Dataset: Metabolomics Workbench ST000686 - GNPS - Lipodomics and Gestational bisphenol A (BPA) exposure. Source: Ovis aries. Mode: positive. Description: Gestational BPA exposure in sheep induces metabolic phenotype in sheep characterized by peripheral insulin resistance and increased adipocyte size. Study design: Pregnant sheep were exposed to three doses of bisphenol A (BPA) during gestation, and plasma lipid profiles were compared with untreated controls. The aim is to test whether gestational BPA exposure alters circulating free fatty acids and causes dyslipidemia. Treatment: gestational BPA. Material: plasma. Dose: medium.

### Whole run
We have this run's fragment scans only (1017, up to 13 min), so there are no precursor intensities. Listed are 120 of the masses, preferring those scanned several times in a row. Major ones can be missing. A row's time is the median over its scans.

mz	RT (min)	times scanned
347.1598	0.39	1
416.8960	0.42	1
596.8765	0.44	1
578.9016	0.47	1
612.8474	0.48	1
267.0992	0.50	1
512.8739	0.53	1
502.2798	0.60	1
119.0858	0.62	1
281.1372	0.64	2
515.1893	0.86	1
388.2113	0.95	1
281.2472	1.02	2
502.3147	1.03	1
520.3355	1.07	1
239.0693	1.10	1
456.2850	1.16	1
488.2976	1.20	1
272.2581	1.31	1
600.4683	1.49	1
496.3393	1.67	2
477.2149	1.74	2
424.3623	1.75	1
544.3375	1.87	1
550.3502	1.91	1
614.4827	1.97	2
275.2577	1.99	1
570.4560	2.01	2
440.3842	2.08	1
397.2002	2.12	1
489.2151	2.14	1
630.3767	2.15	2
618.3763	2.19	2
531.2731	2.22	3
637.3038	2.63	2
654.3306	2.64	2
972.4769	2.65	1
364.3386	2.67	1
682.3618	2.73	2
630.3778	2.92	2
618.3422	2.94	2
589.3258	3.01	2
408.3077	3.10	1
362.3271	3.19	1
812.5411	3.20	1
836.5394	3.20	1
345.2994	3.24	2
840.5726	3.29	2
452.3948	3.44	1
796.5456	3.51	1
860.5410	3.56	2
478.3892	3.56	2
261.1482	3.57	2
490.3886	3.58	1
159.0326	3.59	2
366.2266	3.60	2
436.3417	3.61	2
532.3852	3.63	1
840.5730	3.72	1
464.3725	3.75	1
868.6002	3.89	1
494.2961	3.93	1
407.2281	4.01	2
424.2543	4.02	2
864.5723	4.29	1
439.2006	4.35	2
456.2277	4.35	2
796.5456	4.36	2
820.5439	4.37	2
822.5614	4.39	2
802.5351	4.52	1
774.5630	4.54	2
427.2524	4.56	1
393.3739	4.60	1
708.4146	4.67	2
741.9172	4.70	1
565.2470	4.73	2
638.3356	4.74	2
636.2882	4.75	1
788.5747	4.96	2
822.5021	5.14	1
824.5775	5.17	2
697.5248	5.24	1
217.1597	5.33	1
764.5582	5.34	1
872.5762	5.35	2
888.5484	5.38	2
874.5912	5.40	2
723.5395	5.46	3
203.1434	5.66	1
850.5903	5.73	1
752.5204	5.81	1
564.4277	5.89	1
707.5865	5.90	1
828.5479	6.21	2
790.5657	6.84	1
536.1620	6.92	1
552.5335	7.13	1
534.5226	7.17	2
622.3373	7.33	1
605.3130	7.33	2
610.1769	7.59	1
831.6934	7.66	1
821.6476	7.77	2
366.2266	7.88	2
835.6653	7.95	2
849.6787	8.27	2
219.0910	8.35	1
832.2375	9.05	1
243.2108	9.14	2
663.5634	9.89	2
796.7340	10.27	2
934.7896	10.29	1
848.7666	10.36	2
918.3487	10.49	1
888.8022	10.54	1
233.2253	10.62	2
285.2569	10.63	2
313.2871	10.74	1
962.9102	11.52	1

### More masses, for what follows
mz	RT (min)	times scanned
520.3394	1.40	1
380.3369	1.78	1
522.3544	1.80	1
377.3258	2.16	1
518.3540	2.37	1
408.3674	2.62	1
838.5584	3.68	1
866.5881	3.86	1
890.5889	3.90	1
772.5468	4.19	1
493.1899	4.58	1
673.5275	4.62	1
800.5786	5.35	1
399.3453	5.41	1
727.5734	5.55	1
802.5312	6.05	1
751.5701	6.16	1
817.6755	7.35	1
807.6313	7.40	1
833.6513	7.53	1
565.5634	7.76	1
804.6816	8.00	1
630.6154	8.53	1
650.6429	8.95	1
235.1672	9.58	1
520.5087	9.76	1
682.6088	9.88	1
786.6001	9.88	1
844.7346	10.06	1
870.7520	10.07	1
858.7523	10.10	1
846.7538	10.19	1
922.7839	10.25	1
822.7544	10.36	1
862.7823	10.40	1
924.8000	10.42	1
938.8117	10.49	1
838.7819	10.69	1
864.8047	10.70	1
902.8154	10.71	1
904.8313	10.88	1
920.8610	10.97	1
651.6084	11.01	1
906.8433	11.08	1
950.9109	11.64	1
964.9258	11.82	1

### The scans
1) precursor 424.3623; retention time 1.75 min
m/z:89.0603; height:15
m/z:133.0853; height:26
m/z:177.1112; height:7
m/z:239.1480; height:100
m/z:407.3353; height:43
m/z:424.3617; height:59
Likely Laureth-5, CCCCCCCCCCCCOCCOCCOCCOCCOCCO or a close isomer (C22H46O6, [M+NH4]+). Estimated probability 0.78. Likely class: Organooxygen compounds.
Assigned peaks:
  239.1480 = C10H23O6+
  407.3353 = C22H47O6+ (NH3 lost)
  424.3617 = precursor

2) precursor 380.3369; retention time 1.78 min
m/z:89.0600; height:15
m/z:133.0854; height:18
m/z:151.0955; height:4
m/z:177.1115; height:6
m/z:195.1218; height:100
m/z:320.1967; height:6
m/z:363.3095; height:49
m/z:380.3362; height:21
Likely 3,6,9,12-Tetraoxatetracosan-1-ol, CCCCCCCCCCCCOCCOCCOCCOCCO or a close isomer (C20H42O5, [M+NH4]+). Estimated probability 0.79. Likely class: Organooxygen compounds.
Assigned peaks:
  151.0955 = C6H15O4+
  195.1218 = C8H19O5+
  363.3095 = C20H43O5+ (NH3 lost)
  380.3362 = precursor

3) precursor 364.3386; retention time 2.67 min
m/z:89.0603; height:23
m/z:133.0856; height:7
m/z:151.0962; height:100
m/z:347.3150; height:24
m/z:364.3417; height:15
[M+NH4]+ of C20H42O4; a weak lead is 2-[2-(2-tetradecoxyethoxy)ethoxy]ethanol, CCCCCCCCCCCCCCOCCOCCOCCO or something close to it. Estimated probability 0.59. Likely class: Organooxygen compounds.
Assigned peaks:
  151.0962 = C6H15O4+
  347.3150 = C20H43O4+ (NH3 lost)
  364.3417 = precursor

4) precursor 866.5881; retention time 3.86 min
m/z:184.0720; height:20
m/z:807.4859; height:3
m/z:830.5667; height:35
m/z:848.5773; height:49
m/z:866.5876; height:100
A weak lead: PC 40:6;O2, C48H84NO10P, [M+H]+. Estimated probability 0.59.
Assigned peaks:
  184.0720 = C5H15NO4P+
  830.5667 = C48H81NO8P+ (2 H2O lost)
  848.5773 = C48H83NO9P+ (H2O lost)
  866.5876 = precursor

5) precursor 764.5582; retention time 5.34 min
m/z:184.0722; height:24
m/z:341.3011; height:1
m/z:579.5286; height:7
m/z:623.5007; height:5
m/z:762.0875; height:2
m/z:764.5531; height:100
Level 3: PC O-36:6 | C44H78NO7P | [M+H]+. Sum composition; the individual chains are not resolved.
Assigned peaks:
  184.0722 = C5H15NO4P+
  764.5531 = precursor

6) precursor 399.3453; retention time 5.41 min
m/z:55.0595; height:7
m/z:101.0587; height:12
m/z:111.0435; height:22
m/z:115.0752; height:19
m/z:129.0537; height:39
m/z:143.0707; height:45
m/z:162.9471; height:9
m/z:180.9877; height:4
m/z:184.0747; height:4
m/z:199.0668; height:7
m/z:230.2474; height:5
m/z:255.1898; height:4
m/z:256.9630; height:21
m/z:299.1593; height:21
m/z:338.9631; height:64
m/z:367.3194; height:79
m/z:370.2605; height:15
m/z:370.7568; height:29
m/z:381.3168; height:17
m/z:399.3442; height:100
[M+H]+ of C24H46O4; a weak lead is 6-O-heptadecyl 1-O-methyl hexanedioate, CCCCCCCCCCCCCCCCCOC(=O)CCCCC(=O)OC or something close to it. Estimated probability 0.58. Likely class: Fatty Acyls.
Assigned peaks:
  101.0587 = C5H9O2+
  111.0435 = C6H7O2+
  115.0752 = C6H11O2+
  129.0537 = C6H9O3+
  143.0707 = C7H11O3+
  367.3194 = C23H43O3+ (CH4O lost)
  399.3442 = precursor

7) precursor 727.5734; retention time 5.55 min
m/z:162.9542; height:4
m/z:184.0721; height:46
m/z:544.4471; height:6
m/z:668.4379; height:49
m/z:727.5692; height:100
Lipid: SM 36:3;O2 (C41H79N2O6P, [M+H]+).
Assigned peaks:
  162.9542 = C2N2O5P+
  184.0721 = C5H15NO4P+
  544.4471 = C31H63NO4P+
  727.5692 = precursor

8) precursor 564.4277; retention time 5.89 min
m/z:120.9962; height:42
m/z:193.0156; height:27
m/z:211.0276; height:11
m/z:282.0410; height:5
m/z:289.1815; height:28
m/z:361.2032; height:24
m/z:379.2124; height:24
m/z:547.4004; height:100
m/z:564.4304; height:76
[M+NH4]+ of C30H58O6S; a weak lead is Propanoic acid, 3,3'-sulfonylbis-, didodecyl ester, CCCCCCCCCCCCOC(=O)CCS(=O)(=O)CCC(=O)OCCCCCCCCCCCC or something close to it. Estimated probability 0.61.
Assigned peaks:
  193.0156 = C6H9O5S+
  211.0276 = C6H11O6S+
  289.1815 = C15H29O3S+
  379.2124 = C18H35O6S+
  547.4004 = C30H59O6S+ (NH3 lost)
  564.4304 = precursor

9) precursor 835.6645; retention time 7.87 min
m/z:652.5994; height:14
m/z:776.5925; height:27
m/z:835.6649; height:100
Likely the lipid SM 42:2;O2 (C47H93N2O6P, [M+Na]+). Estimated probability 0.82.
Assigned peaks:
  776.5925 = C44H84NNaO6P+ (C3H9N lost)
  835.6649 = precursor

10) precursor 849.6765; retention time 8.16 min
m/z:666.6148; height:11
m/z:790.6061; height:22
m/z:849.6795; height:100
Lipid SM 43:2;O2 (C48H95N2O6P, [M+Na]+); chains and positions are not fixed. Estimated probability 0.99.
Assigned peaks:
  790.6061 = C45H86NNaO6P+ (C3H9N lost)
  849.6795 = precursor

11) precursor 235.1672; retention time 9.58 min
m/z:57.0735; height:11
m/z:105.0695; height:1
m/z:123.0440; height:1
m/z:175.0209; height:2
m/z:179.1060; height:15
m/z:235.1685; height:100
[M+H]+ of C15H22O2; a weak lead is 3,5-Ditert-butyl-4-hydroxybenzaldehyde, CC(C)(C)c1cc(C=O)cc(C(C)(C)C)c1O or something close to it. Estimated probability 0.58.
Possible structures for C15H22O2 [M+H]+ (probability):
  3,5-Ditert-butyl-4-hydroxybenzaldehyde, CC(C)(C)c1cc(C=O)cc(C(C)(C)C)c1O (0.44)
  3,5-Di-tert-butylsalicylaldehyde, CC(C)(C)c1cc(C=O)c(O)c(C(C)(C)C)c1 (0.06)
  not listed (0.50)
Assigned peaks:
  105.0695 = C8H9+
  123.0440 = C7H7O2+
  179.1060 = C11H15O2+ (C4H8 lost)
  235.1685 = precursor

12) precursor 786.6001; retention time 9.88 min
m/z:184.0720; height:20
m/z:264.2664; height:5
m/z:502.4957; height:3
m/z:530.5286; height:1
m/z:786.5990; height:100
Level 3: PC 36:2 | C44H84NO8P | [M+H]+.
Assigned peaks:
  184.0720 = C5H15NO4P+
  264.2664 = C18H34N+
  502.4957 = C34H64NO+
  530.5286 = C36H68NO+
  786.5990 = precursor

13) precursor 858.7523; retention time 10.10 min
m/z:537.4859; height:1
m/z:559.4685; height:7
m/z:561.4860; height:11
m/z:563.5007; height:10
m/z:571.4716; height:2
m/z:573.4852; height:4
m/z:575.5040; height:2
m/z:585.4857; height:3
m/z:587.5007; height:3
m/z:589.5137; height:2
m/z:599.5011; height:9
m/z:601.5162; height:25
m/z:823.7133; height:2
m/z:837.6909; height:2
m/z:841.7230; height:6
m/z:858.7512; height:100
Level 3: TG 51:4 | C54H96O6 | [M+NH4]+.
Assigned peaks:
  537.4859 = C34H65O4+
  559.4685 = C36H63O4+
  561.4860 = C36H65O4+
  563.5007 = C36H67O4+
  571.4716 = C37H63O4+
  573.4852 = C37H65O4+
  575.5040 = C37H67O4+
  585.4857 = C38H65O4+
  587.5007 = C38H67O4+
  589.5137 = C38H69O4+
  599.5011 = C39H67O4+
  601.5162 = C39H69O4+
  823.7133 = C54H95O5+ (H2O + NH3 lost)
  841.7230 = C54H97O6+ (NH3 lost)
  858.7512 = precursor

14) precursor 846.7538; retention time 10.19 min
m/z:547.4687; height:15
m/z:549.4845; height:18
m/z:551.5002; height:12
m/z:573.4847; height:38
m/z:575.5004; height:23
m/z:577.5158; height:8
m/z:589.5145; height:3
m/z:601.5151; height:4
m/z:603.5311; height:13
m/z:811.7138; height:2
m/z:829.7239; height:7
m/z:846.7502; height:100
triacylglycerol; TG 50:3; C53H96O6; [M+NH4]+.
Assigned peaks:
  547.4687 = C35H63O4+
  549.4845 = C35H65O4+
  551.5002 = C35H67O4+
  573.4847 = C37H65O4+
  575.5004 = C37H67O4+
  577.5158 = C37H69O4+
  589.5145 = C38H69O4+
  601.5151 = C39H69O4+
  603.5311 = C39H71O4+
  811.7138 = C53H95O5+ (H2O + NH3 lost)
  829.7239 = C53H97O6+ (NH3 lost)
  846.7502 = precursor

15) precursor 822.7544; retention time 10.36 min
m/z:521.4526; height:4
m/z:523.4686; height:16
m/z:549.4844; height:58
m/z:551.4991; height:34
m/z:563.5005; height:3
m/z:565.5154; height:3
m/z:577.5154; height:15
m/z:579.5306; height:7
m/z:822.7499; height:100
Level 3: TG 48:1 | C51H96O6 | [M+NH4]+.
Assigned peaks:
  521.4526 = C33H61O4+
  523.4686 = C33H63O4+
  549.4844 = C35H65O4+
  551.4991 = C35H67O4+
  563.5005 = C36H67O4+
  565.5154 = C36H69O4+
  577.5154 = C37H69O4+
  579.5306 = C37H71O4+
  822.7499 = precursor

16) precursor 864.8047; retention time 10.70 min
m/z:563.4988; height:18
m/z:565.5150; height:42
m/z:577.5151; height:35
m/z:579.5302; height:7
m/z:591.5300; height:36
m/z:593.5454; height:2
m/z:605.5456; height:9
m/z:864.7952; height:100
Lipid: TG 51:1 (C54H102O6, [M+NH4]+).
Assigned peaks:
  563.4988 = C36H67O4+
  565.5150 = C36H69O4+
  577.5151 = C37H69O4+
  579.5302 = C37H71O4+
  591.5300 = C38H71O4+
  593.5454 = C38H73O4+
  605.5456 = C39H73O4+
  864.7952 = precursor

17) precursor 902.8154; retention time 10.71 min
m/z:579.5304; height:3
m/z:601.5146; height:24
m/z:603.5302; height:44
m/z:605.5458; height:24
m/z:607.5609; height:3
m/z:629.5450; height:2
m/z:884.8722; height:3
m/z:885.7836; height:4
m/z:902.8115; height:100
triacylglycerol; TG 54:3; C57H104O6; [M+NH4]+. Sum composition; the individual chains are not resolved.
Assigned peaks:
  579.5304 = C37H71O4+
  601.5146 = C39H69O4+
  603.5302 = C39H71O4+
  605.5458 = C39H73O4+
  607.5609 = C39H75O4+
  629.5450 = C41H73O4+
  885.7836 = C57H105O6+ (NH3 lost)
  902.8115 = precursor

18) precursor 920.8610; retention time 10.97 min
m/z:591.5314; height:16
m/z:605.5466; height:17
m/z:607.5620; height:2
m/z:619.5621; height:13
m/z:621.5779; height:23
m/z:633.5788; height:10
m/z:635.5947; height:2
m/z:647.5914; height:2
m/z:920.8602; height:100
triacylglycerol; TG 55:1; C58H110O6; [M+NH4]+.
Assigned peaks:
  591.5314 = C38H71O4+
  605.5466 = C39H73O4+
  607.5620 = C39H75O4+
  619.5621 = C40H75O4+
  621.5779 = C40H77O4+
  633.5788 = C41H77O4+
  635.5947 = C41H79O4+
  647.5914 = C42H79O4+
  920.8602 = precursor

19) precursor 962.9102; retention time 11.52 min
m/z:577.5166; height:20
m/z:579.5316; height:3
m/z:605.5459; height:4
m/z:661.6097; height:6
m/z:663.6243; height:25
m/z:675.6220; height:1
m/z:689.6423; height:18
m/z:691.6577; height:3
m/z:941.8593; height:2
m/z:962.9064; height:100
Level 3: TG 58:1 | C61H116O6 | [M+NH4]+. Only the total of carbons and double bonds is known.
Assigned peaks:
  577.5166 = C37H69O4+
  579.5316 = C37H71O4+
  605.5459 = C39H73O4+
  661.6097 = C43H81O4+
  663.6243 = C43H83O4+
  689.6423 = C45H85O4+
  691.6577 = C45H87O4+
  962.9064 = precursor

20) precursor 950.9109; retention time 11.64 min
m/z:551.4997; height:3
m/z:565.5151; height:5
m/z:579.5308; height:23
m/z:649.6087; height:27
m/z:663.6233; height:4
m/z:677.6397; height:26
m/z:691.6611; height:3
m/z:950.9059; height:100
Level 3: TG 57:0 | C60H116O6 | [M+NH4]+.
Assigned peaks:
  551.4997 = C35H67O4+
  565.5151 = C36H69O4+
  579.5308 = C37H71O4+
  649.6087 = C42H81O4+
  663.6233 = C43H83O4+
  677.6397 = C44H85O4+
  691.6611 = C45H87O4+
  950.9059 = precursor

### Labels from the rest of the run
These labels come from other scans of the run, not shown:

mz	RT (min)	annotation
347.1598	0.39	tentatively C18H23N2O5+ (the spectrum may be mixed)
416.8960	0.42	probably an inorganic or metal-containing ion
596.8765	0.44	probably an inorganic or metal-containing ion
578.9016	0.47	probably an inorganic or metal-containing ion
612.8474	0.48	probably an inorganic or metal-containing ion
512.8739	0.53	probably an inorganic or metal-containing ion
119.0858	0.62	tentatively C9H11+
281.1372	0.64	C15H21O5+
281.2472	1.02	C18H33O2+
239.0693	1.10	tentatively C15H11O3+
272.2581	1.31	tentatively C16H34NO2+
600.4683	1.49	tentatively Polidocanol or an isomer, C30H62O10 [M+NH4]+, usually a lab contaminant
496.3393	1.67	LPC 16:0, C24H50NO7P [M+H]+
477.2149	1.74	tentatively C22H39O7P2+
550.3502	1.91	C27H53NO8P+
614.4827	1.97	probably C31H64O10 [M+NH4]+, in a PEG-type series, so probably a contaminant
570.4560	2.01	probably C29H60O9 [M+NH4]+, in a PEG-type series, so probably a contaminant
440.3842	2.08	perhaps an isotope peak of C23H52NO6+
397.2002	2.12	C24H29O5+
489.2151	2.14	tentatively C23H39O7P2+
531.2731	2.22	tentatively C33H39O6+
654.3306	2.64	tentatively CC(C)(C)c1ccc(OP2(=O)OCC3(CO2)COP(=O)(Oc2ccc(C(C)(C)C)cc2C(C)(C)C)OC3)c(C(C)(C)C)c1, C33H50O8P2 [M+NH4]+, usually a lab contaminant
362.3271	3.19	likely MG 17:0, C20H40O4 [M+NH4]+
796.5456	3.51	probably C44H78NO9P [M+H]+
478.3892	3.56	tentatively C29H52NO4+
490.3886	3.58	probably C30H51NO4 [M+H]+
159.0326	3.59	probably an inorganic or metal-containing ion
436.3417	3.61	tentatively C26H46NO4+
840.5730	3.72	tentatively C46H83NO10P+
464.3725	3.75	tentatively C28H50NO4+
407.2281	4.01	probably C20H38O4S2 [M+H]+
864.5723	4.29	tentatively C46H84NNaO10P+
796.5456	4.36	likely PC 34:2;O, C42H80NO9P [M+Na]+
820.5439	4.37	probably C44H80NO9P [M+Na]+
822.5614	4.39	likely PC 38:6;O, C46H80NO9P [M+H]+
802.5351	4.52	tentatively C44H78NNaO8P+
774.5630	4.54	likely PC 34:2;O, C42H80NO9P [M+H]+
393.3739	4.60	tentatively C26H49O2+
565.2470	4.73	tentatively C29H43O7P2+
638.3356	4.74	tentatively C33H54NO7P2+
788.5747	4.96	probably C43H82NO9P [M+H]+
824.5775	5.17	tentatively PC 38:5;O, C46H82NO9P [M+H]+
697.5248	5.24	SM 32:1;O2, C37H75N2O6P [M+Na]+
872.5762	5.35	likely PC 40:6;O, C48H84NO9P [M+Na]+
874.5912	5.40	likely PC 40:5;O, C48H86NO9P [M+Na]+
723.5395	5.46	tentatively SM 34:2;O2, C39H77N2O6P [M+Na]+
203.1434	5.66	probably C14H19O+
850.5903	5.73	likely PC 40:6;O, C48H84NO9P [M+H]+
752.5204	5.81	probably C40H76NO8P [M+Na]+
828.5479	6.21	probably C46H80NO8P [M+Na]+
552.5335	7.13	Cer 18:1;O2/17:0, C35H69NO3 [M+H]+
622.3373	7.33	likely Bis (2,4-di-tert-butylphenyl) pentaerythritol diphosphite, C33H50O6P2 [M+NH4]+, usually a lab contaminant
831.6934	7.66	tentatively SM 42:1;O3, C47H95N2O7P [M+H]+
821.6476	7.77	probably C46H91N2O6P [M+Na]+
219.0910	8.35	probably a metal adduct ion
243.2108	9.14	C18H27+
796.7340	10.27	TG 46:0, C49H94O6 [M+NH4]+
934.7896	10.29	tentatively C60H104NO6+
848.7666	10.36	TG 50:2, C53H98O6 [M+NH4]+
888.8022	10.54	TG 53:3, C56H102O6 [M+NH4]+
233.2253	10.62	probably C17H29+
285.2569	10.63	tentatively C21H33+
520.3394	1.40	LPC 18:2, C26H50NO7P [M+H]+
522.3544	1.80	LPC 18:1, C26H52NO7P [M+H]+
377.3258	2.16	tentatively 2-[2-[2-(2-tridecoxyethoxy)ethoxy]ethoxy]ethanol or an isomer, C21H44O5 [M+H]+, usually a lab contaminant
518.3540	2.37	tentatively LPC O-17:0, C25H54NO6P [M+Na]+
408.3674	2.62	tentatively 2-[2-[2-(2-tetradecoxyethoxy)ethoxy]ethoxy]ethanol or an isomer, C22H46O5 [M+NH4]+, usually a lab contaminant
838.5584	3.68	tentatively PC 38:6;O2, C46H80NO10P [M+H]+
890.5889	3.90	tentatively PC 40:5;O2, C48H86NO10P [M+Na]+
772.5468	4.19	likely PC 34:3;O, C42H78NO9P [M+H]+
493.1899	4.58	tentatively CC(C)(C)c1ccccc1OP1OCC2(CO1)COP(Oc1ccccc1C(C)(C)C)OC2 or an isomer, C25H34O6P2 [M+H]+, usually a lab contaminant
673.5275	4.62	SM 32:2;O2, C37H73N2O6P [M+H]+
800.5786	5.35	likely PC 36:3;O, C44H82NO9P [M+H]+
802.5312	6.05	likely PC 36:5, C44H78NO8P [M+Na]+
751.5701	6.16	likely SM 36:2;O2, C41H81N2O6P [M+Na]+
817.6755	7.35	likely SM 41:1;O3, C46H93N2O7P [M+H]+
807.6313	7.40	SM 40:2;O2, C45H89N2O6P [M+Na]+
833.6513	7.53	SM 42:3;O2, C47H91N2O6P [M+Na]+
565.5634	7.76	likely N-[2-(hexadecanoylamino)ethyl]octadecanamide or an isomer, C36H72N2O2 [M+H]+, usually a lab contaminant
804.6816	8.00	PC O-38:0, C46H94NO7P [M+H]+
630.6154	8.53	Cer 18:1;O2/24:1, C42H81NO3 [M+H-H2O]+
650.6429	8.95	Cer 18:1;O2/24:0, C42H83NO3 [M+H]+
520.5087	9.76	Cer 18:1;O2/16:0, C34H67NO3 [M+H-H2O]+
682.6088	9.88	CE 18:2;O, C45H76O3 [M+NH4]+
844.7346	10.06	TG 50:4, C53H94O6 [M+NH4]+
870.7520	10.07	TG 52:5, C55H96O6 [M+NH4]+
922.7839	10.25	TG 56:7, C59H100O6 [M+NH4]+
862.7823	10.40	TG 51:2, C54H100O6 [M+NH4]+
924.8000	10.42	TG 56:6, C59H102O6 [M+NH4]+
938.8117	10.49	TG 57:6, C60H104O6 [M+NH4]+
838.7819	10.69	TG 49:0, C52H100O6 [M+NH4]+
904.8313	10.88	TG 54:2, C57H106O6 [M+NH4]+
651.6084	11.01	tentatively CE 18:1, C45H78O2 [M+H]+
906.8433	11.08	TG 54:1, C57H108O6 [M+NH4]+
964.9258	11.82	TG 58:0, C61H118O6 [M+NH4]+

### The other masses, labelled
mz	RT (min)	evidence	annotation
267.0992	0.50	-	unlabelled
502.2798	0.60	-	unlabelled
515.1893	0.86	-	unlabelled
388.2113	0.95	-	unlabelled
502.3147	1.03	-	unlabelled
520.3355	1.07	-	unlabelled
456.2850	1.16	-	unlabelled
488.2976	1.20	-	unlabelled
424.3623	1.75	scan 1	likely Laureth-5 or an isomer, C22H46O6 [M+NH4]+, usually a lab contaminant
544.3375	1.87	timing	probably [M+Na]+ of the molecule that gives 522.3544 (LPC 18:1)
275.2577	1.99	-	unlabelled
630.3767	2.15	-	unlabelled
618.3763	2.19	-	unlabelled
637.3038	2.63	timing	probably [M+H]+ of the molecule that gives 654.3306 (C33H50O8P2), usually a lab contaminant
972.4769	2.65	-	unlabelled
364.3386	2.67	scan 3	tentatively 2-[2-(2-tetradecoxyethoxy)ethoxy]ethanol or an isomer, C20H42O4 [M+NH4]+, usually a lab contaminant
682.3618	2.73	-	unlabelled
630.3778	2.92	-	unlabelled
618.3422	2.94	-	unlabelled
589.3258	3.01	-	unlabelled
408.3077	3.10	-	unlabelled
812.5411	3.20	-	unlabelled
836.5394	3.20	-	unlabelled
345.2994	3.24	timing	probably [M+H]+ of the molecule that gives 362.3271 (likely MG 17:0)
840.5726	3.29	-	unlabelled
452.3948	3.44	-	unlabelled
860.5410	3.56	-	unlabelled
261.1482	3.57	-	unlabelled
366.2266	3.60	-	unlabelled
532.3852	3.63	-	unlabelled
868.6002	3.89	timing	probably [M+H]+ of the molecule that gives 890.5889 (tentatively PC 40:5;O2)
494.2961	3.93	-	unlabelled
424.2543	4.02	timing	probably [M+NH4]+ of the molecule that gives 407.2281 (C20H38O4S2)
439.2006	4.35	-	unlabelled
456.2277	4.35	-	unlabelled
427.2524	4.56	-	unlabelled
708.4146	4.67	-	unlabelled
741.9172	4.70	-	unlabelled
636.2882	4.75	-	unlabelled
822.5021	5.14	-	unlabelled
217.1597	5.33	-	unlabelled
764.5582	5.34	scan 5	PC O-36:6, C44H78NO7P [M+H]+
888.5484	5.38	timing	probably [M+K]+ of the molecule that gives 872.5762 (likely PC 40:6;O)
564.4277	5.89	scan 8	tentatively Propanoic acid, 3,3'-sulfonylbis-, didodecyl ester or an isomer, C30H58O6S [M+NH4]+, usually a lab contaminant
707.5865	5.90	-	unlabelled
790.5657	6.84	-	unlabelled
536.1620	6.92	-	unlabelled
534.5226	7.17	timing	probably [M+H-H2O]+ of the molecule that gives 552.5335 (Cer 18:1;O2/17:0)
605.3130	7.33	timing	probably [M+H]+ of the molecule that gives 622.3373 (C33H50O6P2), usually a lab contaminant
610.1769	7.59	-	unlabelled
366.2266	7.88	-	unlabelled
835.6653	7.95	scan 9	likely SM 42:2;O2, C47H93N2O6P [M+Na]+
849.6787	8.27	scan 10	SM 43:2;O2, C48H95N2O6P [M+Na]+
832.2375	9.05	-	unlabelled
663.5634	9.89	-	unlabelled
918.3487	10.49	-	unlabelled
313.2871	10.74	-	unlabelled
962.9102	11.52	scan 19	TG 58:1, C61H116O6 [M+NH4]+
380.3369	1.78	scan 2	likely 3,6,9,12-Tetraoxatetracosan-1-ol or an isomer, C20H42O5 [M+NH4]+, usually a lab contaminant
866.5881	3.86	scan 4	tentatively PC 40:6;O2, C48H84NO10P [M+H]+
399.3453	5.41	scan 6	tentatively 6-O-heptadecyl 1-O-methyl hexanedioate or an isomer, C24H46O4 [M+H]+
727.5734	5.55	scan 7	SM 36:3;O2, C41H79N2O6P [M+H]+
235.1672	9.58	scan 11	tentatively 3,5-Ditert-butyl-4-hydroxybenzaldehyde or an isomer, C15H22O2 [M+H]+, usually a lab contaminant
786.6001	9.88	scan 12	PC 36:2, C44H84NO8P [M+H]+
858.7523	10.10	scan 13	TG 51:4, C54H96O6 [M+NH4]+
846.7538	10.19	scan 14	TG 50:3, C53H96O6 [M+NH4]+
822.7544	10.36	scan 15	TG 48:1, C51H96O6 [M+NH4]+
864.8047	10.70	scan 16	TG 51:1, C54H102O6 [M+NH4]+
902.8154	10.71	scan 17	TG 54:3, C57H104O6 [M+NH4]+
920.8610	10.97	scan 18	TG 55:1, C58H110O6 [M+NH4]+
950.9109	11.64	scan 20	TG 57:0, C60H116O6 [M+NH4]+

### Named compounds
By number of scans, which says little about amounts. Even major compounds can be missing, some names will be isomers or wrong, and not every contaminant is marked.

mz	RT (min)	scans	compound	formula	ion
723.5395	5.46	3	tentatively SM 34:2;O2	C39H77N2O6P	[M+Na]+
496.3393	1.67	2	LPC 16:0	C24H50NO7P	[M+H]+
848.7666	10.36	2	TG 50:2	C53H98O6	[M+NH4]+
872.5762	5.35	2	likely PC 40:6;O	C48H84NO9P	[M+Na]+
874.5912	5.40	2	likely PC 40:5;O	C48H86NO9P	[M+Na]+
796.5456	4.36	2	likely PC 34:2;O	C42H80NO9P	[M+Na]+
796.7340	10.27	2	TG 46:0	C49H94O6	[M+NH4]+
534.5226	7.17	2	Cer 18:1;O2/17:0	C35H69NO3	probably [M+H-H2O]+
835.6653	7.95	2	likely SM 42:2;O2	C47H93N2O6P	[M+Na]+
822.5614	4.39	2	likely PC 38:6;O	C46H80NO9P	[M+H]+
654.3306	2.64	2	tentatively CC(C)(C)c1ccc(OP2(=O)OCC3(CO2)COP(=O)(Oc2ccc(C(C)(C)C)cc2C(C)(C)C)OC3)c(C(C)(C)C)c1, usually a lab contaminant	C33H50O8P2	[M+NH4]+
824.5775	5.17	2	tentatively PC 38:5;O	C46H82NO9P	[M+H]+
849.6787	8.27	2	SM 43:2;O2	C48H95N2O6P	[M+Na]+
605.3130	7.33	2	likely Bis (2,4-di-tert-butylphenyl) pentaerythritol diphosphite, usually a lab contaminant	C33H50O6P2	probably [M+H]+
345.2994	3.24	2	likely MG 17:0	C20H40O4	probably [M+H]+
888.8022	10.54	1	TG 53:3	C56H102O6	[M+NH4]+
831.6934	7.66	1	tentatively SM 42:1;O3	C47H95N2O7P	[M+H]+
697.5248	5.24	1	SM 32:1;O2	C37H75N2O6P	[M+Na]+
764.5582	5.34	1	PC O-36:6	C44H78NO7P	[M+H]+
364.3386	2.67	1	tentatively 2-[2-(2-tetradecoxyethoxy)ethoxy]ethanol or an isomer, usually a lab contaminant	C20H42O4	[M+NH4]+
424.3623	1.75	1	likely Laureth-5 or an isomer, usually a lab contaminant	C22H46O6	[M+NH4]+
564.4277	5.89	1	tentatively Propanoic acid, 3,3'-sulfonylbis-, didodecyl ester or an isomer, usually a lab contaminant	C30H58O6S	[M+NH4]+
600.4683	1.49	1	tentatively Polidocanol or an isomer, usually a lab contaminant	C30H62O10	[M+NH4]+
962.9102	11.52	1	TG 58:1	C61H116O6	[M+NH4]+
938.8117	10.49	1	TG 57:6	C60H104O6	[M+NH4]+
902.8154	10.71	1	TG 54:3	C57H104O6	[M+NH4]+
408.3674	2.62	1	tentatively 2-[2-[2-(2-tetradecoxyethoxy)ethoxy]ethoxy]ethanol or an isomer, usually a lab contaminant	C22H46O5	[M+NH4]+
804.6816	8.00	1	PC O-38:0	C46H94NO7P	[M+H]+
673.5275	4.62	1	SM 32:2;O2	C37H73N2O6P	[M+H]+
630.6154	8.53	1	Cer 18:1;O2/24:1	C42H81NO3	[M+H-H2O]+
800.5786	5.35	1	likely PC 36:3;O	C44H82NO9P	[M+H]+
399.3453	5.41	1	tentatively 6-O-heptadecyl 1-O-methyl hexanedioate or an isomer	C24H46O4	[M+H]+
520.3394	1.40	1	LPC 18:2	C26H50NO7P	[M+H]+
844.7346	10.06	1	TG 50:4	C53H94O6	[M+NH4]+
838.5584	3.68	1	tentatively PC 38:6;O2	C46H80NO10P	[M+H]+
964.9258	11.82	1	TG 58:0	C61H118O6	[M+NH4]+
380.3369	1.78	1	likely 3,6,9,12-Tetraoxatetracosan-1-ol or an isomer, usually a lab contaminant	C20H42O5	[M+NH4]+
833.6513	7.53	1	SM 42:3;O2	C47H91N2O6P	[M+Na]+
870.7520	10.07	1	TG 52:5	C55H96O6	[M+NH4]+
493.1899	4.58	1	tentatively CC(C)(C)c1ccccc1OP1OCC2(CO1)COP(Oc1ccccc1C(C)(C)C)OC2 or an isomer, usually a lab contaminant	C25H34O6P2	[M+H]+
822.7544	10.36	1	TG 48:1	C51H96O6	[M+NH4]+
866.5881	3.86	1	tentatively PC 40:6;O2	C48H84NO10P	[M+H]+
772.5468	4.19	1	likely PC 34:3;O	C42H78NO9P	[M+H]+
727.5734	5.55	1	SM 36:3;O2	C41H79N2O6P	[M+H]+
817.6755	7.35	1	likely SM 41:1;O3	C46H93N2O7P	[M+H]+
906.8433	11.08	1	TG 54:1	C57H108O6	[M+NH4]+
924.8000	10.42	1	TG 56:6	C59H102O6	[M+NH4]+
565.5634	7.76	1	likely N-[2-(hexadecanoylamino)ethyl]octadecanamide or an isomer, usually a lab contaminant	C36H72N2O2	[M+H]+
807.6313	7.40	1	SM 40:2;O2	C45H89N2O6P	[M+Na]+
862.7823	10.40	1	TG 51:2	C54H100O6	[M+NH4]+
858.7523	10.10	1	TG 51:4	C54H96O6	[M+NH4]+
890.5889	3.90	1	tentatively PC 40:5;O2	C48H86NO10P	[M+Na]+
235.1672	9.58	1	tentatively 3,5-Ditert-butyl-4-hydroxybenzaldehyde or an isomer, usually a lab contaminant	C15H22O2	[M+H]+
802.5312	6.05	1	likely PC 36:5	C44H78NO8P	[M+Na]+
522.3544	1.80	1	LPC 18:1	C26H52NO7P	[M+H]+
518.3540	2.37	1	tentatively LPC O-17:0	C25H54NO6P	[M+Na]+
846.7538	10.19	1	TG 50:3	C53H96O6	[M+NH4]+
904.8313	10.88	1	TG 54:2	C57H106O6	[M+NH4]+
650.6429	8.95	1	Cer 18:1;O2/24:0	C42H83NO3	[M+H]+
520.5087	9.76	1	Cer 18:1;O2/16:0	C34H67NO3	[M+H-H2O]+
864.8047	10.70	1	TG 51:1	C54H102O6	[M+NH4]+
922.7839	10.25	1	TG 56:7	C59H100O6	[M+NH4]+
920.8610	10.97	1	TG 55:1	C58H110O6	[M+NH4]+
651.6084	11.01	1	tentatively CE 18:1	C45H78O2	[M+H]+
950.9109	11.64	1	TG 57:0	C60H116O6	[M+NH4]+
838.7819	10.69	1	TG 49:0	C52H100O6	[M+NH4]+
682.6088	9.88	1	CE 18:2;O	C45H76O3	[M+NH4]+
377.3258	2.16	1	tentatively 2-[2-[2-(2-tridecoxyethoxy)ethoxy]ethoxy]ethanol or an isomer, usually a lab contaminant	C21H44O5	[M+H]+
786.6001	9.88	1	PC 36:2	C44H84NO8P	[M+H]+
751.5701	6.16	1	likely SM 36:2;O2	C41H81N2O6P	[M+Na]+